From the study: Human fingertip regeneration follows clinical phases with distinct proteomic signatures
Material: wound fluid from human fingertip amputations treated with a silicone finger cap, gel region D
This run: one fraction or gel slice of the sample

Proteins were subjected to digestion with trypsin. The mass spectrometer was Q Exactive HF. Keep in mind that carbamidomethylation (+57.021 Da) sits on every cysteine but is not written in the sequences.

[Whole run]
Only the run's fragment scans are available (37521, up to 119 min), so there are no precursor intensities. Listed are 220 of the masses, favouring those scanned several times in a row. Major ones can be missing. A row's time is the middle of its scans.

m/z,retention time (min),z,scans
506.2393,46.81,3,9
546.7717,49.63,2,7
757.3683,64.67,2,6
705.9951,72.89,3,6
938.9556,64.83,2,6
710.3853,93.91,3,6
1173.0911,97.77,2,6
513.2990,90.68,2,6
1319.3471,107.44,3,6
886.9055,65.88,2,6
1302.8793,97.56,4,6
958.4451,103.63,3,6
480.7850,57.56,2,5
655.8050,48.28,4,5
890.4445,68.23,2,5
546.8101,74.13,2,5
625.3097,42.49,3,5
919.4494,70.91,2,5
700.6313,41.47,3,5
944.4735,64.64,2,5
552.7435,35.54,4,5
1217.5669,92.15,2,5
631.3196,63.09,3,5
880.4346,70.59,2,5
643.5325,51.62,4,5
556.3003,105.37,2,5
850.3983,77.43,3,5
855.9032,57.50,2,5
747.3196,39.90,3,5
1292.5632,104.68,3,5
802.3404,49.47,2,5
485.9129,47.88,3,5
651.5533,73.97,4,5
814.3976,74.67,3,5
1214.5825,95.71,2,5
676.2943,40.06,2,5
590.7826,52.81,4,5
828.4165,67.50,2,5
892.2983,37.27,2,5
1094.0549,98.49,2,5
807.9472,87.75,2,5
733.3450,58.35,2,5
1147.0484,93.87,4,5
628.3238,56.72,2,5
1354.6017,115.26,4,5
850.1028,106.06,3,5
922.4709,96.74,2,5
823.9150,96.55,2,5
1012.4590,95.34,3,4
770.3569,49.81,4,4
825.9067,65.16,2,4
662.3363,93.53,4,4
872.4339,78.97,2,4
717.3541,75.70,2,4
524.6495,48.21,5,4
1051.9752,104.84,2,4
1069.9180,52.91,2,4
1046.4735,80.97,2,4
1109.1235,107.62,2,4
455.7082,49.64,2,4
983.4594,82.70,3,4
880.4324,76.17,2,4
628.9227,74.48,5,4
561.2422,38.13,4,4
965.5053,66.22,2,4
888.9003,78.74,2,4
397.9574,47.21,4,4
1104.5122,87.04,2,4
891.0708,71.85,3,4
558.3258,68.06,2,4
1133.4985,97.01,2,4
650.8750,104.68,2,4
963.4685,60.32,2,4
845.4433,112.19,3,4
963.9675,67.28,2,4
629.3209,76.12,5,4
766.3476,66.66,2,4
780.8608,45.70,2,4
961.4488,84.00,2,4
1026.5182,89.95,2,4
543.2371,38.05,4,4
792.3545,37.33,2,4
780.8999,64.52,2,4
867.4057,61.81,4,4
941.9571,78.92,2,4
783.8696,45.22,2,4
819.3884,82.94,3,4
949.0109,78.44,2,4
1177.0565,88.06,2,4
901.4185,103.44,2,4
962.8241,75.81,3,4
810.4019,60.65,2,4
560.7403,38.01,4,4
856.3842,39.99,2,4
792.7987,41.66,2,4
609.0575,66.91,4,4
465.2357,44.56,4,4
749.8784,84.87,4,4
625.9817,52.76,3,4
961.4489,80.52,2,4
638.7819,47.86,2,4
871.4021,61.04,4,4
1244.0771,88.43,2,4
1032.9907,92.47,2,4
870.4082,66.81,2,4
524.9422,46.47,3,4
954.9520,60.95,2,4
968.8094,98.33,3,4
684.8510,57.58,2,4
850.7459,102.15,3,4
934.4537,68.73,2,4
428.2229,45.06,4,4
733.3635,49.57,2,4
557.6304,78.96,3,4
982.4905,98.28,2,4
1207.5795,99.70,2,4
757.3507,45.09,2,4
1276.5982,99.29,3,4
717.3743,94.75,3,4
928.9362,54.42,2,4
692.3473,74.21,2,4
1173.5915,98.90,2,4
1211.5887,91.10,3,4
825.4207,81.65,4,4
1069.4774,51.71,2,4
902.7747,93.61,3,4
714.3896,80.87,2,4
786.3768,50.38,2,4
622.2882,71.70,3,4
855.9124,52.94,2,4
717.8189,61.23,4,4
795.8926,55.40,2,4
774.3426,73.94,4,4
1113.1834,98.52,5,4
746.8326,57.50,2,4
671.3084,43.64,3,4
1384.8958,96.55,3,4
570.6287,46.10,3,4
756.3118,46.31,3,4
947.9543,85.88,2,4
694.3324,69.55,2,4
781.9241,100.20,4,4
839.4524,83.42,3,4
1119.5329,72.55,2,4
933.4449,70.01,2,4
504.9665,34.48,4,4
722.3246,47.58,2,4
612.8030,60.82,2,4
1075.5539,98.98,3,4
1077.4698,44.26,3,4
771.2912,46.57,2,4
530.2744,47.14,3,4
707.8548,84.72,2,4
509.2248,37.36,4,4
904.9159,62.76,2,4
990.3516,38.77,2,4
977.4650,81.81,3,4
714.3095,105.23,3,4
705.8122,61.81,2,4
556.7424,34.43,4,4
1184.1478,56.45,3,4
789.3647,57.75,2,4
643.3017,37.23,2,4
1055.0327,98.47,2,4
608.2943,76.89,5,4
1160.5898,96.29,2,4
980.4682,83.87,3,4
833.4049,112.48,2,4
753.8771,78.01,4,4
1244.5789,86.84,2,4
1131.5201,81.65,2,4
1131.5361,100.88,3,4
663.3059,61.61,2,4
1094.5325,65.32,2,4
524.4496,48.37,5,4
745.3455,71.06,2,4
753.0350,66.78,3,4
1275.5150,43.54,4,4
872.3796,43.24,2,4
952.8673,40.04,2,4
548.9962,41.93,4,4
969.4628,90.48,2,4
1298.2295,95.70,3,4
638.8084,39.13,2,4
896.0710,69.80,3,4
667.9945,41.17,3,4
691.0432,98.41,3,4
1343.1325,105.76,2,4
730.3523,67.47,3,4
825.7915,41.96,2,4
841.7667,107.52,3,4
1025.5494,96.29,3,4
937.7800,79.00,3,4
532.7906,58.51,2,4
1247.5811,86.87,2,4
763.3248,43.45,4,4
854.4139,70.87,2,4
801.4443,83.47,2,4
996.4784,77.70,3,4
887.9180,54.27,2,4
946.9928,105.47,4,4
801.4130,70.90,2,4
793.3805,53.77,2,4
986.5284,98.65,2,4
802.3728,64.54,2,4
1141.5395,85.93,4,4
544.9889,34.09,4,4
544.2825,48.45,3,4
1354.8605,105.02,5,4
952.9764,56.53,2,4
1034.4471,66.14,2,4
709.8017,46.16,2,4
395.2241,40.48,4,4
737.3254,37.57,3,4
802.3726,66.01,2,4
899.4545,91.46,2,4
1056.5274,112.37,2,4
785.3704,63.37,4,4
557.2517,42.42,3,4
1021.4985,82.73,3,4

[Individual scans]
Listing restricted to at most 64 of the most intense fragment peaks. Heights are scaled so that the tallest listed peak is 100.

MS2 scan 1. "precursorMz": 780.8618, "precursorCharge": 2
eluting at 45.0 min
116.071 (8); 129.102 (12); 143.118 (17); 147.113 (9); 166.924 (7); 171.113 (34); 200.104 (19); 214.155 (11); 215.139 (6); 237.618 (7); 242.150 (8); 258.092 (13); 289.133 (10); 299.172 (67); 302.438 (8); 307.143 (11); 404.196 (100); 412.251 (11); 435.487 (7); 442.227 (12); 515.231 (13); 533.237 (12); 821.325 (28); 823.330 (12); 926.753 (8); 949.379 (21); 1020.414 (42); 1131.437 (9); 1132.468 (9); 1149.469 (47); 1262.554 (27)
Ions assigned: 147.113 [y1 +K]; 307.143 [y2 +C]; 404.196 [y3 +P]; 533.237 [y4 +E]; 821.325 [y6 +CQ]; 949.379 [y7 +Q]; 1020.414 [y8 +A]; 1149.469 [y9 +E]; 1262.554 [y10 +L]; 171.113 [b2 +VA]; 299.172 [b3 +Q]; 412.251 [b4 +L]; 129.102 [y1-H2O]; 289.133 [y2-H2O]; 515.231 [y4-H2O]; 1131.437 [y9-H2O]; 143.118 [a2]; 200.104 [internal AQ]; 214.155 [internal QL-CO]; 242.150 [internal QL]; 258.092 [internal PC]; 442.227 [internal AQLE]
Top hit: VAQLEAQCQEPCK - firm, 99%
Source protein: Fibrinogen gamma chain (FGG, P02679)

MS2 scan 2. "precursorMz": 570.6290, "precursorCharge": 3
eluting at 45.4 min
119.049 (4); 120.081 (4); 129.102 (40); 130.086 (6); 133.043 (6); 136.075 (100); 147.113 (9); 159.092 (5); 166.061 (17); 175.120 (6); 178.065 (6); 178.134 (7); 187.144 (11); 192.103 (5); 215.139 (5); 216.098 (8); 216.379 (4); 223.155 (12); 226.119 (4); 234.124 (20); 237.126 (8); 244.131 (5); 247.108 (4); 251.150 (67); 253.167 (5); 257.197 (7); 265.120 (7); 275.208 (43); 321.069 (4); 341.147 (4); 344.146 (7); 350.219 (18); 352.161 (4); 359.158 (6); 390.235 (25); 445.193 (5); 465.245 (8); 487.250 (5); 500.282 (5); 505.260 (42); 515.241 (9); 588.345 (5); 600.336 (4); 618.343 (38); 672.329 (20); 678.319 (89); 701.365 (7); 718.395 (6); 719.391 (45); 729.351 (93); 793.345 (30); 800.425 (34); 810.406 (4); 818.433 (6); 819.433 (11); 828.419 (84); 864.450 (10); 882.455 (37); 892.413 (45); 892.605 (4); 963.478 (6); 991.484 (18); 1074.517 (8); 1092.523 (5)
Ions assigned: 147.113 [y1 +K]; 275.208 [y2 +K]; 390.235 [y3 +D]; 505.260 [y4 +N(+0.98)]; 618.343 [y5 +L]; 719.391 [y6 +T]; 882.455 [y7 +Y]; 500.282 [b4]; 672.329 [b6 +GD]; 729.351 [b7 +G]; 828.419 [b8 +V]; 991.484 [b9 +Y]; 1092.523 [b10 +T]; 129.102 [y1-H2O]; 130.086 [y1-NH3]; 257.197 [y2-H2O]; 487.250 [y4-H2O]; 244.131 [y4-H2O 2+]; 600.336 [y5-H2O]; 864.450 [y7-H2O]; 253.167 [b2-NH3]; 810.406 [b8-H2O]; 1074.517 [b10-H2O]; 800.425 [a8]; 187.144 [internal TL-CO]; 215.139 [internal TL]; 247.108 [internal YT-H2O]; 265.120 [internal YT]; 344.146 [internal LN(+0.98)D]; 359.158 [internal N(+0.98)DK]; 445.193 [internal TLN(+0.98)D]; 136.075 [imm(Y)]
Top hit: LRTEGDGVYTLN(+0.98)DKK - firm, 99%
Source protein: Haptoglobin (HP, P00738) (or a close relative)

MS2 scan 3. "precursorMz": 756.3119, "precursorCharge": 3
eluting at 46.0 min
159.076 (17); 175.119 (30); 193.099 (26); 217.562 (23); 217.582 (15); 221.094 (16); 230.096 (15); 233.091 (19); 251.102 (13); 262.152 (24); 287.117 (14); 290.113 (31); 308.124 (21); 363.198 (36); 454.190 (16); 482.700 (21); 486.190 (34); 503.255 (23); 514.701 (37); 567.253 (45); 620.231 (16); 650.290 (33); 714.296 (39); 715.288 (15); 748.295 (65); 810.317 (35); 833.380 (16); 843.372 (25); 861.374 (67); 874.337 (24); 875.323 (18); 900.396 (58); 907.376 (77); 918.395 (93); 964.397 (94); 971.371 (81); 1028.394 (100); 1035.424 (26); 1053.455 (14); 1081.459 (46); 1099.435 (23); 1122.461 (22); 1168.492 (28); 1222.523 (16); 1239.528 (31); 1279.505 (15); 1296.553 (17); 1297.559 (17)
Ions assigned: 175.119 [y1 +R]; 262.152 [y2 +S]; 363.198 [y3 +T]; 567.253 [y5 +GM(+15.99)]; 714.296 [y6 +M(+15.99)]; 971.371 [y8 +PC]; 486.190 [y8 2+]; 1028.394 [y9 +G]; 514.701 [y9 2+]; 1099.435 [y10 +A]; 620.231 [b5]; 748.295 [b6 +Q]; 861.374 [b7 +L]; 918.395 [b8 +G]; 1081.459 [b9 +Y]; 1168.492 [b10 +S]; 1239.528 [b11 +A]; 1296.553 [b12 +G]; 503.255 [y5-CH4SO]; 650.290 [y6-CH4SO]; 810.317 [y7-CH4SO]; 907.376 [y8-CH4SO]; 454.190 [y8-CH4SO 2+]; 964.397 [y9-CH4SO]; 482.700 [y9-CH4SO 2+]; 1122.461 [y11-CH4SO]; 843.372 [b7-H2O]; 900.396 [b8-H2O]; 833.380 [a7]; 159.076 [internal SA]; 193.099 [internal GY-CO]; 221.094 [internal GY]; 233.091 [internal YS-H2O]; 251.102 [internal YS]; 290.113 [internal GYS-H2O]; 308.124 [internal GYS]; 1297.559 [b12 M+1]
Top hit: KEDSCQLGYSAGPCM(+15.99)GM(+15.99)TSR - firm, 99%
Source protein: Protein AMBP (AMBP, P02760)

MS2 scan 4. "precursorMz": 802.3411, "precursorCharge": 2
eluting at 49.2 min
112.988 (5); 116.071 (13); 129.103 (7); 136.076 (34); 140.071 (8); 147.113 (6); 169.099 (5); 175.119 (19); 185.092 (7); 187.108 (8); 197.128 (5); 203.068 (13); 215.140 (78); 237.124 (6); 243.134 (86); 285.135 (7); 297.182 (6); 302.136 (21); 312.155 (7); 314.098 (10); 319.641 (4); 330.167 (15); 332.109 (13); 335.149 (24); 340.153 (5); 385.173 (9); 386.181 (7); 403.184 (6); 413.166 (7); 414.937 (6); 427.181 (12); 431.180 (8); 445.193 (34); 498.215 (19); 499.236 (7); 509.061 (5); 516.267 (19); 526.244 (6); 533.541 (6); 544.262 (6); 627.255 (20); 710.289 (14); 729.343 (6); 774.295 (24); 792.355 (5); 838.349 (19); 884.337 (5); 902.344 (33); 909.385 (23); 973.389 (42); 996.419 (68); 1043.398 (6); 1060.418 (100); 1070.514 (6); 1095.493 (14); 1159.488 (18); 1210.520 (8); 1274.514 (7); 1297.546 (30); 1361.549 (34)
Ions assigned: 175.119 [y1 +R]; 335.149 [y2 +C]; 498.215 [y3 +Y]; 627.255 [y4 +E]; 774.295 [y5 +M(+15.99)]; 902.344 [y6 +Q]; 973.389 [y7 +A]; 1060.418 [y8 +S]; 1159.488 [y9 +V]; 1274.514 [y10 +D]; 1361.549 [y11 +S]; 243.134 [b2 +LE]; 330.167 [b3 +S]; 445.193 [b4 +D]; 544.262 [b5 +V]; 710.289 [y5-CH4SO]; 838.349 [y6-CH4SO]; 884.337 [y6-H2O]; 909.385 [y7-CH4SO]; 996.419 [y8-CH4SO]; 1043.398 [y8-NH3]; 1095.493 [y9-CH4SO]; 1210.520 [y10-CH4SO]; 1297.546 [y11-CH4SO]; 312.155 [b3-H2O]; 427.181 [b4-H2O]; 215.140 [a2]; 516.267 [a5]; 169.099 [internal VS-H2O]; 187.108 [internal VS]; 203.068 [internal SD]; 302.136 [internal SDV]; 314.098 [internal ESD-H2O]; 332.109 [internal ESD]; 431.180 [internal ESDV]; 136.076 [imm(Y)]
Top hit: LESDVSAQM(+15.99)EYCR - firm, 99%
Source protein: Fibrinogen beta chain (FGB, P02675)

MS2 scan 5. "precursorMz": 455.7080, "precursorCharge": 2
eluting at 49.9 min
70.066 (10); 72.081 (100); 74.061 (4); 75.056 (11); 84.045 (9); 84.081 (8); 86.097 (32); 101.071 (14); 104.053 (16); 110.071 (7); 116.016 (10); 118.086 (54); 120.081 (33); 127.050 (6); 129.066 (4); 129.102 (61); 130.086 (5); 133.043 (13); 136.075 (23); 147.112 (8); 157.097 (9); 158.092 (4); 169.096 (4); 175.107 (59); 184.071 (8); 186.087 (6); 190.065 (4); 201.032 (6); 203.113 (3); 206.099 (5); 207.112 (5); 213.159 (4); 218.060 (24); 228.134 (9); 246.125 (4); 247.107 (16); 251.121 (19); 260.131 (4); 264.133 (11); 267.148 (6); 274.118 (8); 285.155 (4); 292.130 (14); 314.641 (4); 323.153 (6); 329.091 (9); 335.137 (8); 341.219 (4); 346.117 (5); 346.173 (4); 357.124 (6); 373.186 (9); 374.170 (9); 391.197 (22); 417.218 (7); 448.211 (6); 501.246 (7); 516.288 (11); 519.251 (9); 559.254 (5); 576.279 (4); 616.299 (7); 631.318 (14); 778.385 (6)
Ions assigned: 118.086 [y1 +V]; 175.107 [y2 +G]; 335.137 [y3 +C]; 292.130 [b2 +QY]; 391.197 [b3 +V]; 519.251 [b4 +Q]; 576.279 [b5 +G]; 157.097 [y2-H2O]; 274.118 [b2-H2O]; 373.186 [b3-H2O]; 374.170 [b3-NH3]; 501.246 [b4-H2O]; 559.254 [b5-NH3]; 101.071 [a1]; 264.133 [a2]; 158.092 [internal QG-CO]; 186.087 [internal QG]; 190.065 [internal GC-CO]; 218.060 [internal GC]; 228.134 [internal VQ]; 285.155 [internal VQG]; 346.117 [internal QGC]; 72.081 [imm(V)]; 84.045 [imm(Q-NH3)]; 133.043 [imm(C(cam))]; 136.075 [imm(Y)]
Top hit: QYVQGCGV - firm, 99%
Source protein: Lysozyme C (LYZ, P61626)

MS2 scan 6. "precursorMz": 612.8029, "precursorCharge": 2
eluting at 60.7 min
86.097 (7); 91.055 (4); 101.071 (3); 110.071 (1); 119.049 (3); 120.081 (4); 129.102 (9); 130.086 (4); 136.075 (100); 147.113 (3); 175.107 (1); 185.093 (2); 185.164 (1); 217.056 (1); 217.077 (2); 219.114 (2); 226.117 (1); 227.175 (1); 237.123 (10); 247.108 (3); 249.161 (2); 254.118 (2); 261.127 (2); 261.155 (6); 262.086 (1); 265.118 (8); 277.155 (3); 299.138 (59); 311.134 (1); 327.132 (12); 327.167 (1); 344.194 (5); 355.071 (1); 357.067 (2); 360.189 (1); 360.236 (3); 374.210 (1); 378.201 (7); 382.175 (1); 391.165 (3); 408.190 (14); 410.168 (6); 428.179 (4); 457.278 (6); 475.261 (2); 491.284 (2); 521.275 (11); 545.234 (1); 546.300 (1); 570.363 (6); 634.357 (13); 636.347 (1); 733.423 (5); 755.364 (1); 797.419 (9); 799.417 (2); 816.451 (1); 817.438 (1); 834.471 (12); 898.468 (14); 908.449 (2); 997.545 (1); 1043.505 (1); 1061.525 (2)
Ions assigned: 147.113 [y1 +K]; 261.155 [y2 +N]; 408.190 [y3 +M(+15.99)]; 521.275 [y4 +I]; 634.357 [y5 +L]; 797.419 [y6 +Y]; 898.468 [y7 +T]; 1061.525 [y8 +Y]; 327.132 [b2 +YY]; 428.179 [b3 +T]; 129.102 [y1-H2O]; 130.086 [y1-NH3]; 344.194 [y3-CH4SO]; 391.165 [y3-NH3]; 457.278 [y4-CH4SO]; 570.363 [y5-CH4SO]; 733.423 [y6-CH4SO]; 834.471 [y7-CH4SO]; 410.168 [b3-H2O]; 299.138 [a2]; 227.175 [internal LI]; 237.123 [internal YT-CO]; 247.108 [internal YT-H2O]; 249.161 [internal YL-CO]; 261.127 [internal IM(+15.99)]; 262.086 [internal M(+15.99)N]; 265.118 [internal YT]; 277.155 [internal YL]; 360.189 [internal TYL-H2O]; 374.210 [internal LIM(+15.99)]; 378.201 [internal TYL]; 491.284 [internal TYLI]; 86.097 [imm(L/I)]; 136.075 [imm(Y)]
Top hit: YYTYLIM(+15.99)NK - firm, 99%
Source protein: Complement C3 (C3, P01024)

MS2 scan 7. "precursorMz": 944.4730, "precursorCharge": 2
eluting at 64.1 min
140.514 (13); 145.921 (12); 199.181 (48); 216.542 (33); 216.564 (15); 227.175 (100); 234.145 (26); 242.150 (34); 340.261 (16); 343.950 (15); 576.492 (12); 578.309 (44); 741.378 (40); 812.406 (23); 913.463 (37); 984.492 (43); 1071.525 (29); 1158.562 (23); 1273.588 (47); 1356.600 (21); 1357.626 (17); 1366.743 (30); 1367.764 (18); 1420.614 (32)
Ions assigned: 234.145 [y2 +SK]; 578.309 [y6]; 741.378 [y7 +Y]; 812.406 [y8 +A]; 913.463 [y9 +T]; 984.492 [y10 +A]; 1071.525 [y11 +S]; 1158.562 [y12 +S]; 1273.588 [y13 +D]; 1420.614 [y14 +M(+15.99)]; 227.175 [b2 +LL]; 340.261 [b3 +L]; 199.181 [a2]; 242.150 [internal LQ]
Top hit: LLLQM(+15.99)DSSATAYGSTVSK - firm, 99%
Source protein: Apolipoprotein B-100 (APOB, P04114)

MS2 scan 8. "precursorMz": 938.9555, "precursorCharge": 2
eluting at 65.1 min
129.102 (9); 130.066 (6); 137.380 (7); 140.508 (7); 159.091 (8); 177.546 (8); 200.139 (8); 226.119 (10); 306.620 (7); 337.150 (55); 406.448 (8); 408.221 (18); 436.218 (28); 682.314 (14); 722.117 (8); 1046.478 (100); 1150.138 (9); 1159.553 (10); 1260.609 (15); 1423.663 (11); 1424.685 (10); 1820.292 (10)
Ions assigned: 1046.478 [y9]; 1159.553 [y10 +L]; 1260.609 [y11 +T]; 1423.663 [y12 +Y]; 129.102 [y1-H2O]; 337.150 [b3-H2O]; 436.218 [b4-H2O]; 226.119 [internal PQ]
Top hit: EPQVYTLPPSQEEMTK - good, 90%
Source protein: Immunoglobulin heavy constant gamma 4 (IGHG4, P01861)

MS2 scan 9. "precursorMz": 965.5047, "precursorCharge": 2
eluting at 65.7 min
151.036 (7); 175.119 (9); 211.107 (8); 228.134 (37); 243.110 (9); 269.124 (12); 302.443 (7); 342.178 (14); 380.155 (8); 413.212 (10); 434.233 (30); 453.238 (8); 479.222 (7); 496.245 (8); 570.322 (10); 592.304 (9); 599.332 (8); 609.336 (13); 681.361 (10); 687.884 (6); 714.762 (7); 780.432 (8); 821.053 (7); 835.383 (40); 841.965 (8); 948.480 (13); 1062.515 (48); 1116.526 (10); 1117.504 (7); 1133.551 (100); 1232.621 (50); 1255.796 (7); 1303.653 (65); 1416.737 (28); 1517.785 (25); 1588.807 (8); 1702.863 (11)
Ions assigned: 175.119 [y1 +R]; 434.233 [y4 +SAT]; 835.383 [y8]; 948.480 [y9 +I]; 1062.515 [y10 +N]; 1133.551 [y11 +A]; 1232.621 [y12 +V]; 1303.653 [y13 +A]; 1416.737 [y14 +L]; 1517.785 [y15 +T]; 1588.807 [y16 +A]; 1702.863 [y17 +N]; 228.134 [b2 +VQ]; 342.178 [b3 +N]; 413.212 [b4 +A]; 1116.526 [y11-NH3]; 211.107 [b2-NH3]; 496.245 [b5-H2O]; 609.336 [b6-H2O]; 681.361 [b7-NH3]; 780.432 [b8-NH3]; 243.110 [internal QN]
Top hit: VQNATLAVANITNADSATR - firm, 99%
Source protein: Stomatin (STOM, P27105)

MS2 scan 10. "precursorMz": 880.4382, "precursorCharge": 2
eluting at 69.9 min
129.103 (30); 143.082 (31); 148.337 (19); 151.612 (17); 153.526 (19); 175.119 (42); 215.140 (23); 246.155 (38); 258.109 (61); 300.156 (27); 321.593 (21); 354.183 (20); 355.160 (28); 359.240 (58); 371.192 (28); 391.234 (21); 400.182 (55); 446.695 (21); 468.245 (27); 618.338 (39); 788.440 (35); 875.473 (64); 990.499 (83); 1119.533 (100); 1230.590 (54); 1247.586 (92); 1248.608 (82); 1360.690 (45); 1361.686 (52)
Ions assigned: 175.119 [y1 +R]; 246.155 [y2 +A]; 359.240 [y3 +L]; 618.338 [y5 +CV]; 788.440 [y7 +GL]; 875.473 [y8 +S]; 990.499 [y9 +D]; 1119.533 [y10 +E]; 1247.586 [y11 +Q]; 1360.690 [y12 +L]; 143.082 [b2 +AA]; 400.182 [b5 +AGE]; 1230.590 [y11-NH3]; 258.109 [internal QE]; 300.156 [internal GEL]; 371.192 [internal ELQ]; 1361.686 [y12 M+1]
Top hit: AAAGELQEDSGLCVLAR - firm, 99%
Source protein: EF-hand domain-containing protein D2 (EFHD2, Q96C19)

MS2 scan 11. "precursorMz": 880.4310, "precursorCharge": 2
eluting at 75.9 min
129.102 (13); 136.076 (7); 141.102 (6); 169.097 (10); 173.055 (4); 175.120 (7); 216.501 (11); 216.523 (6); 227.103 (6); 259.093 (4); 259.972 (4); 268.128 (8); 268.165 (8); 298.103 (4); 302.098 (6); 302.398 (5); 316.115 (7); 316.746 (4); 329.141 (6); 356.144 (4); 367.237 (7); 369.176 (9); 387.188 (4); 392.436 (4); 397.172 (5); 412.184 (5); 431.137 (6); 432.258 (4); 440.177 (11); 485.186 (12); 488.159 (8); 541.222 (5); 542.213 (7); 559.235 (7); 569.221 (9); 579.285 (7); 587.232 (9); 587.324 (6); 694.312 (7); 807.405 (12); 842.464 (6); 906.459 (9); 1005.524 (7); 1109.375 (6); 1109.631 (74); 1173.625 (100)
Ions assigned: 175.120 [y1 +R]; 432.258 [y4 +SGL]; 579.285 [y5 +M(+15.99)]; 694.312 [y6 +D]; 807.405 [y7 +I]; 906.459 [y8 +V]; 1005.524 [y9 +V]; 1173.625 [y11 +PA]; 587.324 [y11 2+]; 173.055 [b2 +GD]; 302.098 [b3 +E]; 431.137 [b4 +E]; 488.159 [b5 +G]; 587.232 [b6 +V]; 1109.631 [y11-CH4SO]; 569.221 [b6-H2O]; 559.235 [a6]; 141.102 [internal PA-CO]; 169.097 [internal PA]; 259.093 [internal EE]; 268.165 [internal VPA]; 298.103 [internal EEG-H2O]; 316.115 [internal EEG]
Top hit: GDEEGVPAVVIDM(+15.99)SGLR - firm, 99%
Source protein: Plastin-2 (LCP1, P13796)

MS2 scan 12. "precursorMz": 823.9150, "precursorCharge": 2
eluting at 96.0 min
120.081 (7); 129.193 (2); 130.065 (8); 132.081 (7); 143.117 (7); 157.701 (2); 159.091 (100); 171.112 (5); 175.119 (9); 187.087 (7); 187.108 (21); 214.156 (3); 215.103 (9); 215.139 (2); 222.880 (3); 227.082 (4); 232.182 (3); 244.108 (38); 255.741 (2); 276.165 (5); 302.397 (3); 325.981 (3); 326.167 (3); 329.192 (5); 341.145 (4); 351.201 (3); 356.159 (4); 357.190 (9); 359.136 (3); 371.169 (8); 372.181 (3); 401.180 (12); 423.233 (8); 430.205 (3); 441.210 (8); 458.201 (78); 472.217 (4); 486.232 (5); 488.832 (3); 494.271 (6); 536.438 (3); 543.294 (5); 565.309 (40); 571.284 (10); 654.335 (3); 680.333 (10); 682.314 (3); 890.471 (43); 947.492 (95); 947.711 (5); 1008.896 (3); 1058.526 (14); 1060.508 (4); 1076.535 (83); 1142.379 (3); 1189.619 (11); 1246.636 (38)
Ions assigned: 175.119 [y1 +R]; 276.165 [y2 +T]; 423.233 [y3 +F]; 494.271 [y4 +A]; 565.309 [y5 +A]; 680.333 [y6 +D]; 890.471 [y8 +PI]; 947.492 [y9 +G]; 1076.535 [y10 +E]; 1189.619 [y11 +I]; 1246.636 [y12 +G]; 215.103 [b2 +DV]; 401.180 [b3 +W]; 458.201 [b4 +G]; 571.284 [b5 +I]; 1058.526 [y10-H2O]; 682.314 [b6-H2O]; 187.108 [a2]; 430.205 [a4]; 543.294 [a5]; 143.117 [internal GI-CO]; 171.112 [internal GI]; 244.108 [internal WG]; 326.167 [internal PID]; 357.190 [internal WGI]; 486.232 [internal WGIE]; 120.081 [imm(F)]; 159.091 [imm(W)]
Top hit: DVWGIEGPIDAAFTR - firm, 99%
Source protein: Vitronectin (VTN, P04004)

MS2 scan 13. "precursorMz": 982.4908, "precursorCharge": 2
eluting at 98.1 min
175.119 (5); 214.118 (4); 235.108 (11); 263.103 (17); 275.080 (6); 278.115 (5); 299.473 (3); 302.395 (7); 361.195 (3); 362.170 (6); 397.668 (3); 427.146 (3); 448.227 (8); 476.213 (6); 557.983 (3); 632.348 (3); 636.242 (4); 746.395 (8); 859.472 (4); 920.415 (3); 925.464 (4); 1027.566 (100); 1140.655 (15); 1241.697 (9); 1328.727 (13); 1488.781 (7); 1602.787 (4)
Ions assigned: 175.119 [y1 +R]; 361.195 [y2 +W]; 448.227 [y3 +S]; 632.348 [y5 +LA]; 746.395 [y6 +N]; 859.472 [y7 +L]; 1027.566 [y9 +PA]; 1140.655 [y10 +L]; 1241.697 [y11 +T]; 1328.727 [y12 +S]; 1488.781 [y13 +C]; 1602.787 [y14 +N]; 263.103 [b2 +DF]; 362.170 [b3 +V]; 476.213 [b4 +N]; 636.242 [b5 +C]; 235.108 [a2]; 214.118 [internal VN]; 275.080 [internal NC]
Top hit: DFVNCSTLPALNLASWR - firm, 99%
Source protein: Myeloperoxidase (MPO, P05164)

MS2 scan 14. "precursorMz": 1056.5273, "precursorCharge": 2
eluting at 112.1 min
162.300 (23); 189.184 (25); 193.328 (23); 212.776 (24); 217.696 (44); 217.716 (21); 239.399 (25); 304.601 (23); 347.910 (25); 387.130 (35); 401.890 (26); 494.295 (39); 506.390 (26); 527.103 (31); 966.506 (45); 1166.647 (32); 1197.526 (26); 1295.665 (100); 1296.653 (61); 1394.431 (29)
Ions assigned: 494.295 [y4]; 966.506 [y8]; 1166.647 [y10 +SL]; 1295.665 [y11 +E]
Top hit: ADLEM(+15.99)QIESLTEELAYLK - tentative, 60%
Source protein: Keratin, type I cytoskeletal 10 (KRT10, P13645) (or a close relative), if the peptide is right

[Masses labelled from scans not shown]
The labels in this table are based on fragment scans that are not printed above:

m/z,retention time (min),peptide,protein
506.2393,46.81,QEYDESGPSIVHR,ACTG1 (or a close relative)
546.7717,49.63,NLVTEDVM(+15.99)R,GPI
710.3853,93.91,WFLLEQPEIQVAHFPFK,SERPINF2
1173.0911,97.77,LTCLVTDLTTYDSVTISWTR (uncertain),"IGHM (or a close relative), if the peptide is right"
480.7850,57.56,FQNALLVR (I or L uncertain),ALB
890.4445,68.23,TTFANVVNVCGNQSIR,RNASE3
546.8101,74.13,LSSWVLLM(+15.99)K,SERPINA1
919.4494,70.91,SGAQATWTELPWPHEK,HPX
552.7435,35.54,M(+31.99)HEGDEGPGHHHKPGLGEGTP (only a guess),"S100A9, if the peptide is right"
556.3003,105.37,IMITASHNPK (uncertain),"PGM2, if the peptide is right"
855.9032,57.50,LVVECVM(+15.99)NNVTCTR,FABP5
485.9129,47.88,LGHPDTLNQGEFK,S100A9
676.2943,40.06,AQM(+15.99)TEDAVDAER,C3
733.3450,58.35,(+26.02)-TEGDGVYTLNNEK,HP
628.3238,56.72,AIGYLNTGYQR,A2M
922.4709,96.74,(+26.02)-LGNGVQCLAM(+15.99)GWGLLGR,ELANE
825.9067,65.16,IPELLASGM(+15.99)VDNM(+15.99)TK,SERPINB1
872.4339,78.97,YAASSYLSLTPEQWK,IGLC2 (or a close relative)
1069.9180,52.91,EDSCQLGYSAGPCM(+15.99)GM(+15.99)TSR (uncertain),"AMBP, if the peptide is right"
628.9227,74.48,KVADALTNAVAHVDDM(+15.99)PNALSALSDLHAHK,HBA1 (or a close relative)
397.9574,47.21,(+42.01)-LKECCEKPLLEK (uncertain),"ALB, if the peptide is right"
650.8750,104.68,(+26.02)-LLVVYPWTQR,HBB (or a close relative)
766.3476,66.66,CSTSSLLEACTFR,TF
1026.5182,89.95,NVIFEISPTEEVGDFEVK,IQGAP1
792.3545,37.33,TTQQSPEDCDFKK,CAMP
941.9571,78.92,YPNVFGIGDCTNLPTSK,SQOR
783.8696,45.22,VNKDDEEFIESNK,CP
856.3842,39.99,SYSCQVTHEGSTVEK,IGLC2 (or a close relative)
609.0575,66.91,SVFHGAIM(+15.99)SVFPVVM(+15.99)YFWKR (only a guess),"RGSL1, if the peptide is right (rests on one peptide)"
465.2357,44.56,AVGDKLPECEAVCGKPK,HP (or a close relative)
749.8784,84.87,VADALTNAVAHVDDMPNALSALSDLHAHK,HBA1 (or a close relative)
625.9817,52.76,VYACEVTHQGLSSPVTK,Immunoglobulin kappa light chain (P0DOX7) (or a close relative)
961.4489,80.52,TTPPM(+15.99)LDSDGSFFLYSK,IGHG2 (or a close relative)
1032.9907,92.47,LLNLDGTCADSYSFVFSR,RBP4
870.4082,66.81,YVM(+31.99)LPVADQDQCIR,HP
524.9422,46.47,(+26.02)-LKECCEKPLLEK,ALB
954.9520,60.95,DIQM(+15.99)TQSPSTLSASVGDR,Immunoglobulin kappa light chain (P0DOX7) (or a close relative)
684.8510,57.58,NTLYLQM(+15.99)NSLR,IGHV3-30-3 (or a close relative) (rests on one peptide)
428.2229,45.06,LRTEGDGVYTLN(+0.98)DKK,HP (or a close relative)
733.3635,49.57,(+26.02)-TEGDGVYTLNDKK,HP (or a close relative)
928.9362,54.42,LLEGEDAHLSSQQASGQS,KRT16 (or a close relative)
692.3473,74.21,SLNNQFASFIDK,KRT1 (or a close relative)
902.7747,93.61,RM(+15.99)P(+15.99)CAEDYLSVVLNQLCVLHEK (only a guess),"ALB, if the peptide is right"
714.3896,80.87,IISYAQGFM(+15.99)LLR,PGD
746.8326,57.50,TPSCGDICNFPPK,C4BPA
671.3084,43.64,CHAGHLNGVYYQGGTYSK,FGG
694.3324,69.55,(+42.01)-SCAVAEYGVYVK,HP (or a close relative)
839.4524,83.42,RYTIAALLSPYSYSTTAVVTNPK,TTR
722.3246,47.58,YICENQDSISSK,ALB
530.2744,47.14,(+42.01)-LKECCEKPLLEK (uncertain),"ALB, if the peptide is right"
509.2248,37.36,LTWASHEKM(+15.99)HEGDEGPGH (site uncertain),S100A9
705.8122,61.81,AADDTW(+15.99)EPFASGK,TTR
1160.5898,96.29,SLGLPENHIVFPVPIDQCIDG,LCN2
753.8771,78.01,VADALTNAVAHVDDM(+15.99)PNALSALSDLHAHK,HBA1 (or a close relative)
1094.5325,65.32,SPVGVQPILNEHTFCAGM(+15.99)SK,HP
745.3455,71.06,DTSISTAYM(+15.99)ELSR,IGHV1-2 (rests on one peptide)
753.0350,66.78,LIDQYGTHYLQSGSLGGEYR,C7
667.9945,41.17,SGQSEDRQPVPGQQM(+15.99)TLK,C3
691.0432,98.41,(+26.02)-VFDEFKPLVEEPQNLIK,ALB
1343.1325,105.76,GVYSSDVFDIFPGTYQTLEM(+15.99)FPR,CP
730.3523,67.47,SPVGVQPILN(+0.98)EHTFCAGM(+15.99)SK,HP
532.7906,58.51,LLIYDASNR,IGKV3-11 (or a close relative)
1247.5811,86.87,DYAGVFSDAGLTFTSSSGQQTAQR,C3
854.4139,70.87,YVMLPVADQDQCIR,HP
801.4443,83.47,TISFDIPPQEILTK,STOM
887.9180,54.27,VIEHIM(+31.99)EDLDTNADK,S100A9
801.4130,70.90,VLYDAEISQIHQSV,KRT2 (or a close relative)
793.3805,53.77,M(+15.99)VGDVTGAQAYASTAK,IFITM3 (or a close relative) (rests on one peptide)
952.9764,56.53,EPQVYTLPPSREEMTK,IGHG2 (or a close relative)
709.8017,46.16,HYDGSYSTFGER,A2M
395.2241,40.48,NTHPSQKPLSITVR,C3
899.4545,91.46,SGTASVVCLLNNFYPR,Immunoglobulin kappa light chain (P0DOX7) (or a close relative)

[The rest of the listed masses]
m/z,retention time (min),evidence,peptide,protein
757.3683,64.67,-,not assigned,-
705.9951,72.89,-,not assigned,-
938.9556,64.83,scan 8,EPQVYTLPPSQEEMTK,IGHG4
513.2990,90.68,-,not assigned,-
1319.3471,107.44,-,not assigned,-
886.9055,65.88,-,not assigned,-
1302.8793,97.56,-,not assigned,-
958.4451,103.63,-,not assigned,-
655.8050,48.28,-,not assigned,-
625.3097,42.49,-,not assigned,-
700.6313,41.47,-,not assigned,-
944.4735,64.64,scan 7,LLLQM(+15.99)DSSATAYGSTVSK,APOB
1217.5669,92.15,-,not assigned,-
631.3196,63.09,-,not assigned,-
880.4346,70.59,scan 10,AAAGELQEDSGLCVLAR,EFHD2
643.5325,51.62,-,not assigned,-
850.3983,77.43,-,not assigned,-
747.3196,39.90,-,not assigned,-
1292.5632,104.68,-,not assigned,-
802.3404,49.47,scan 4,LESDVSAQM(+15.99)EYCR,FGB
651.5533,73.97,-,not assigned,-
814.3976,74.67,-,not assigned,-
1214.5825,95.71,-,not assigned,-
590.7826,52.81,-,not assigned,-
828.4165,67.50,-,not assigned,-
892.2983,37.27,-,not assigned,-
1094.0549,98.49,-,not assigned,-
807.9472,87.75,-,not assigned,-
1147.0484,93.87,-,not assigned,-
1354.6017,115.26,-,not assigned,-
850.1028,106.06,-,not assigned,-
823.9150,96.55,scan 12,DVWGIEGPIDAAFTR,VTN
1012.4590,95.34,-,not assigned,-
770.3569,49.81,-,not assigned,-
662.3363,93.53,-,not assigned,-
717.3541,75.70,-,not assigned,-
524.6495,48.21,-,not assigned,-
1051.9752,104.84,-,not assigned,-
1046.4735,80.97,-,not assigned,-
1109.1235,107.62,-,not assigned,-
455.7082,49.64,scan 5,QYVQGCGV,LYZ
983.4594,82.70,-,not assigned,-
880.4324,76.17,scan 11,GDEEGVPAVVIDM(+15.99)SGLR,LCP1
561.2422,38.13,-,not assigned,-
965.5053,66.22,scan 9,VQNATLAVANITNADSATR,STOM
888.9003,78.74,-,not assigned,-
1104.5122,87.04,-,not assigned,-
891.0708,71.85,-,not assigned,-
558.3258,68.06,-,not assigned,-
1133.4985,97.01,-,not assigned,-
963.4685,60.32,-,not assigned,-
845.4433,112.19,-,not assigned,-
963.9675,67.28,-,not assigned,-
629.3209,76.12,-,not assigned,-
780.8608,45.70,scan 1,VAQLEAQCQEPCK,FGG
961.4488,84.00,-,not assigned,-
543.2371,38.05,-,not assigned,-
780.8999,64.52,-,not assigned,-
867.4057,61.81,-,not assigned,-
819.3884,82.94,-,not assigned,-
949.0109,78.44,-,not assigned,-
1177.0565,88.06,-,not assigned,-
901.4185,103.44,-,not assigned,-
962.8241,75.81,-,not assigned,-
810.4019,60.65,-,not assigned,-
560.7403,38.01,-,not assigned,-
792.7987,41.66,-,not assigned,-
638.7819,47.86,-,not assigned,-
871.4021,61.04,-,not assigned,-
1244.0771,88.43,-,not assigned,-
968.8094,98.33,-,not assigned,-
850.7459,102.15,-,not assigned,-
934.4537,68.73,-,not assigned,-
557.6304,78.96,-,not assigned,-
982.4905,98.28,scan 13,DFVNCSTLPALNLASWR,MPO
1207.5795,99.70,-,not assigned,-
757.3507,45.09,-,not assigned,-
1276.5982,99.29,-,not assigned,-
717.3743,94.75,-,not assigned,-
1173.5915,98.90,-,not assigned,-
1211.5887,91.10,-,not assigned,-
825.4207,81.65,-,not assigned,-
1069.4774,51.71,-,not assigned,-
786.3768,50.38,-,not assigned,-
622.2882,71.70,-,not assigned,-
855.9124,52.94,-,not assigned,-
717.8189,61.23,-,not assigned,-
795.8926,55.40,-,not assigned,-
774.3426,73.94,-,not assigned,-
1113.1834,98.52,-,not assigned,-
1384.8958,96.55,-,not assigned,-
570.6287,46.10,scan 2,LRTEGDGVYTLN(+0.98)DKK,HP (or a close relative)
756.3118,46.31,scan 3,KEDSCQLGYSAGPCM(+15.99)GM(+15.99)TSR,AMBP
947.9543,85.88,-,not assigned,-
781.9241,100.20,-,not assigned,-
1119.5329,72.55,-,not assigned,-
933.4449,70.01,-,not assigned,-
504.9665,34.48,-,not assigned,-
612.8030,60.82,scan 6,YYTYLIM(+15.99)NK,C3
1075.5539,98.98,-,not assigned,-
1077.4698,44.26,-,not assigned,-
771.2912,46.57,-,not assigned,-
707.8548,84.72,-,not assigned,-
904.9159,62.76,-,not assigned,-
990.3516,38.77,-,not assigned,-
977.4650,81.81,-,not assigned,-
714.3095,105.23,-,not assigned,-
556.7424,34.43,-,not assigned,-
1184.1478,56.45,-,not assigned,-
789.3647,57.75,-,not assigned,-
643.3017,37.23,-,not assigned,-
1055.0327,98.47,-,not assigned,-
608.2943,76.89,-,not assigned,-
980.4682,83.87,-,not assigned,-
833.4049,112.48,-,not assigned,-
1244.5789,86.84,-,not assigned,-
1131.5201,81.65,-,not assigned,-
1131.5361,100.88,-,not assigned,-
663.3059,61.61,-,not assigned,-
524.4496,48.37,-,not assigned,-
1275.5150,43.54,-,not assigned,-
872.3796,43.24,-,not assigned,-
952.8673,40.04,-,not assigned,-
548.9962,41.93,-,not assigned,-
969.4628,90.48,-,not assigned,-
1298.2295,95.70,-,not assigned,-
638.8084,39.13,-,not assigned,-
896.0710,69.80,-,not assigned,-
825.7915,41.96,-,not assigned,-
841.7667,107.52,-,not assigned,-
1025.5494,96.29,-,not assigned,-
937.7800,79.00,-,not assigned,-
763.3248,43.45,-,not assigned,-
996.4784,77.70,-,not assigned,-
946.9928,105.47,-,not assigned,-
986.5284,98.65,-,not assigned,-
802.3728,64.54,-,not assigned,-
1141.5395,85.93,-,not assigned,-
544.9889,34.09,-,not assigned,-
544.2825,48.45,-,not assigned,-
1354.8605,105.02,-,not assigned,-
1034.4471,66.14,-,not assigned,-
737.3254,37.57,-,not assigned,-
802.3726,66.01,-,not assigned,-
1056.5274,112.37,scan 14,ADLEM(+15.99)QIESLTEELAYLK (uncertain),"KRT10 (or a close relative), if the peptide is right"
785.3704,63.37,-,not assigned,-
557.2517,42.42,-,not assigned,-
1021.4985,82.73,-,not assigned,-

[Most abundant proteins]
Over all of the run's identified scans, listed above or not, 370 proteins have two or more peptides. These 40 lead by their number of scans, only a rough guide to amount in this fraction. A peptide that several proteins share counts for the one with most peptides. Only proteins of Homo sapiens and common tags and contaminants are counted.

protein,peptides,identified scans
"Albumin (ALB, P02768)",103,785
"Complement C3 (C3, P01024)",106,276
"Hemoglobin subunit alpha (HBA1, P69905)",34,275
"Haptoglobin (HP, P00738)",41,222
"Transthyretin (TTR, P02766)",38,211
"Hemoglobin subunit beta (HBB, P68871)",35,209
"Protein S100-A9 (S100A9, P06702)",19,166
"Alpha-2-macroglobulin (A2M, P01023)",59,151
"Apolipoprotein B-100 (APOB, P04114)",91,124
"Serotransferrin (TF, P02787)",50,107
Immunoglobulin kappa light chain (P0DOX7),16,94
Immunoglobulin gamma-1 heavy chain (P0DOX5),26,85
"Lysozyme C (LYZ, P61626)",19,82
"Immunoglobulin heavy constant gamma 2 (IGHG2, P01859)",14,82
"Keratin, type II cytoskeletal 1 (KRT1, P04264)",34,80
"Alpha-1-antitrypsin (SERPINA1, P01009)",24,80
"Keratin, type I cytoskeletal 16 (KRT16, P08779)",36,71
"Fibrinogen gamma chain (FGG, P02679)",22,70
"Myeloperoxidase (MPO, P05164)",35,69
"Complement C4-A (C4A, P0C0L4)",44,68
"Fibrinogen beta chain (FGB, P02675)",25,63
"Glucose-6-phosphate isomerase (GPI, P06744)",22,61
"Keratin, type I cytoskeletal 9 (KRT9, P35527)",25,55
"Alpha-actinin-1 (ACTN1, P12814)",30,52
"Fatty acid-binding protein 5 (FABP5, Q01469)",17,52
"Keratin, type II cytoskeletal 6A (KRT6A, P02538)",32,51
"Cathepsin G (CTSG, P08311)",15,51
"Lactotransferrin (LTF, P02788)",29,50
"Protein S100-A8 (S100A8, P05109)",13,49
"Plastin-2 (LCP1, P13796)",27,48
"Histone H4 (H4C1, P62805)",12,48
"Histone H2B type 1-D (H2BC5, P58876) (or a close relative)",9,47
"Trypsin (P00761, Sus scrofa), a common contaminant",9,47
"Fibronectin (FN1, P02751)",34,46
"Complement factor H (CFH, P08603)",23,44
"Ceruloplasmin (CP, P00450)",24,43
"Fibrinogen alpha chain (FGA, P02671)",14,43
"Keratin, type I cytoskeletal 10 (KRT10, P13645)",25,42
"Complement C5 (C5, P01031)",26,41
"Actin, cytoplasmic 2 (ACTG1, P63261) (or a close relative)",15,41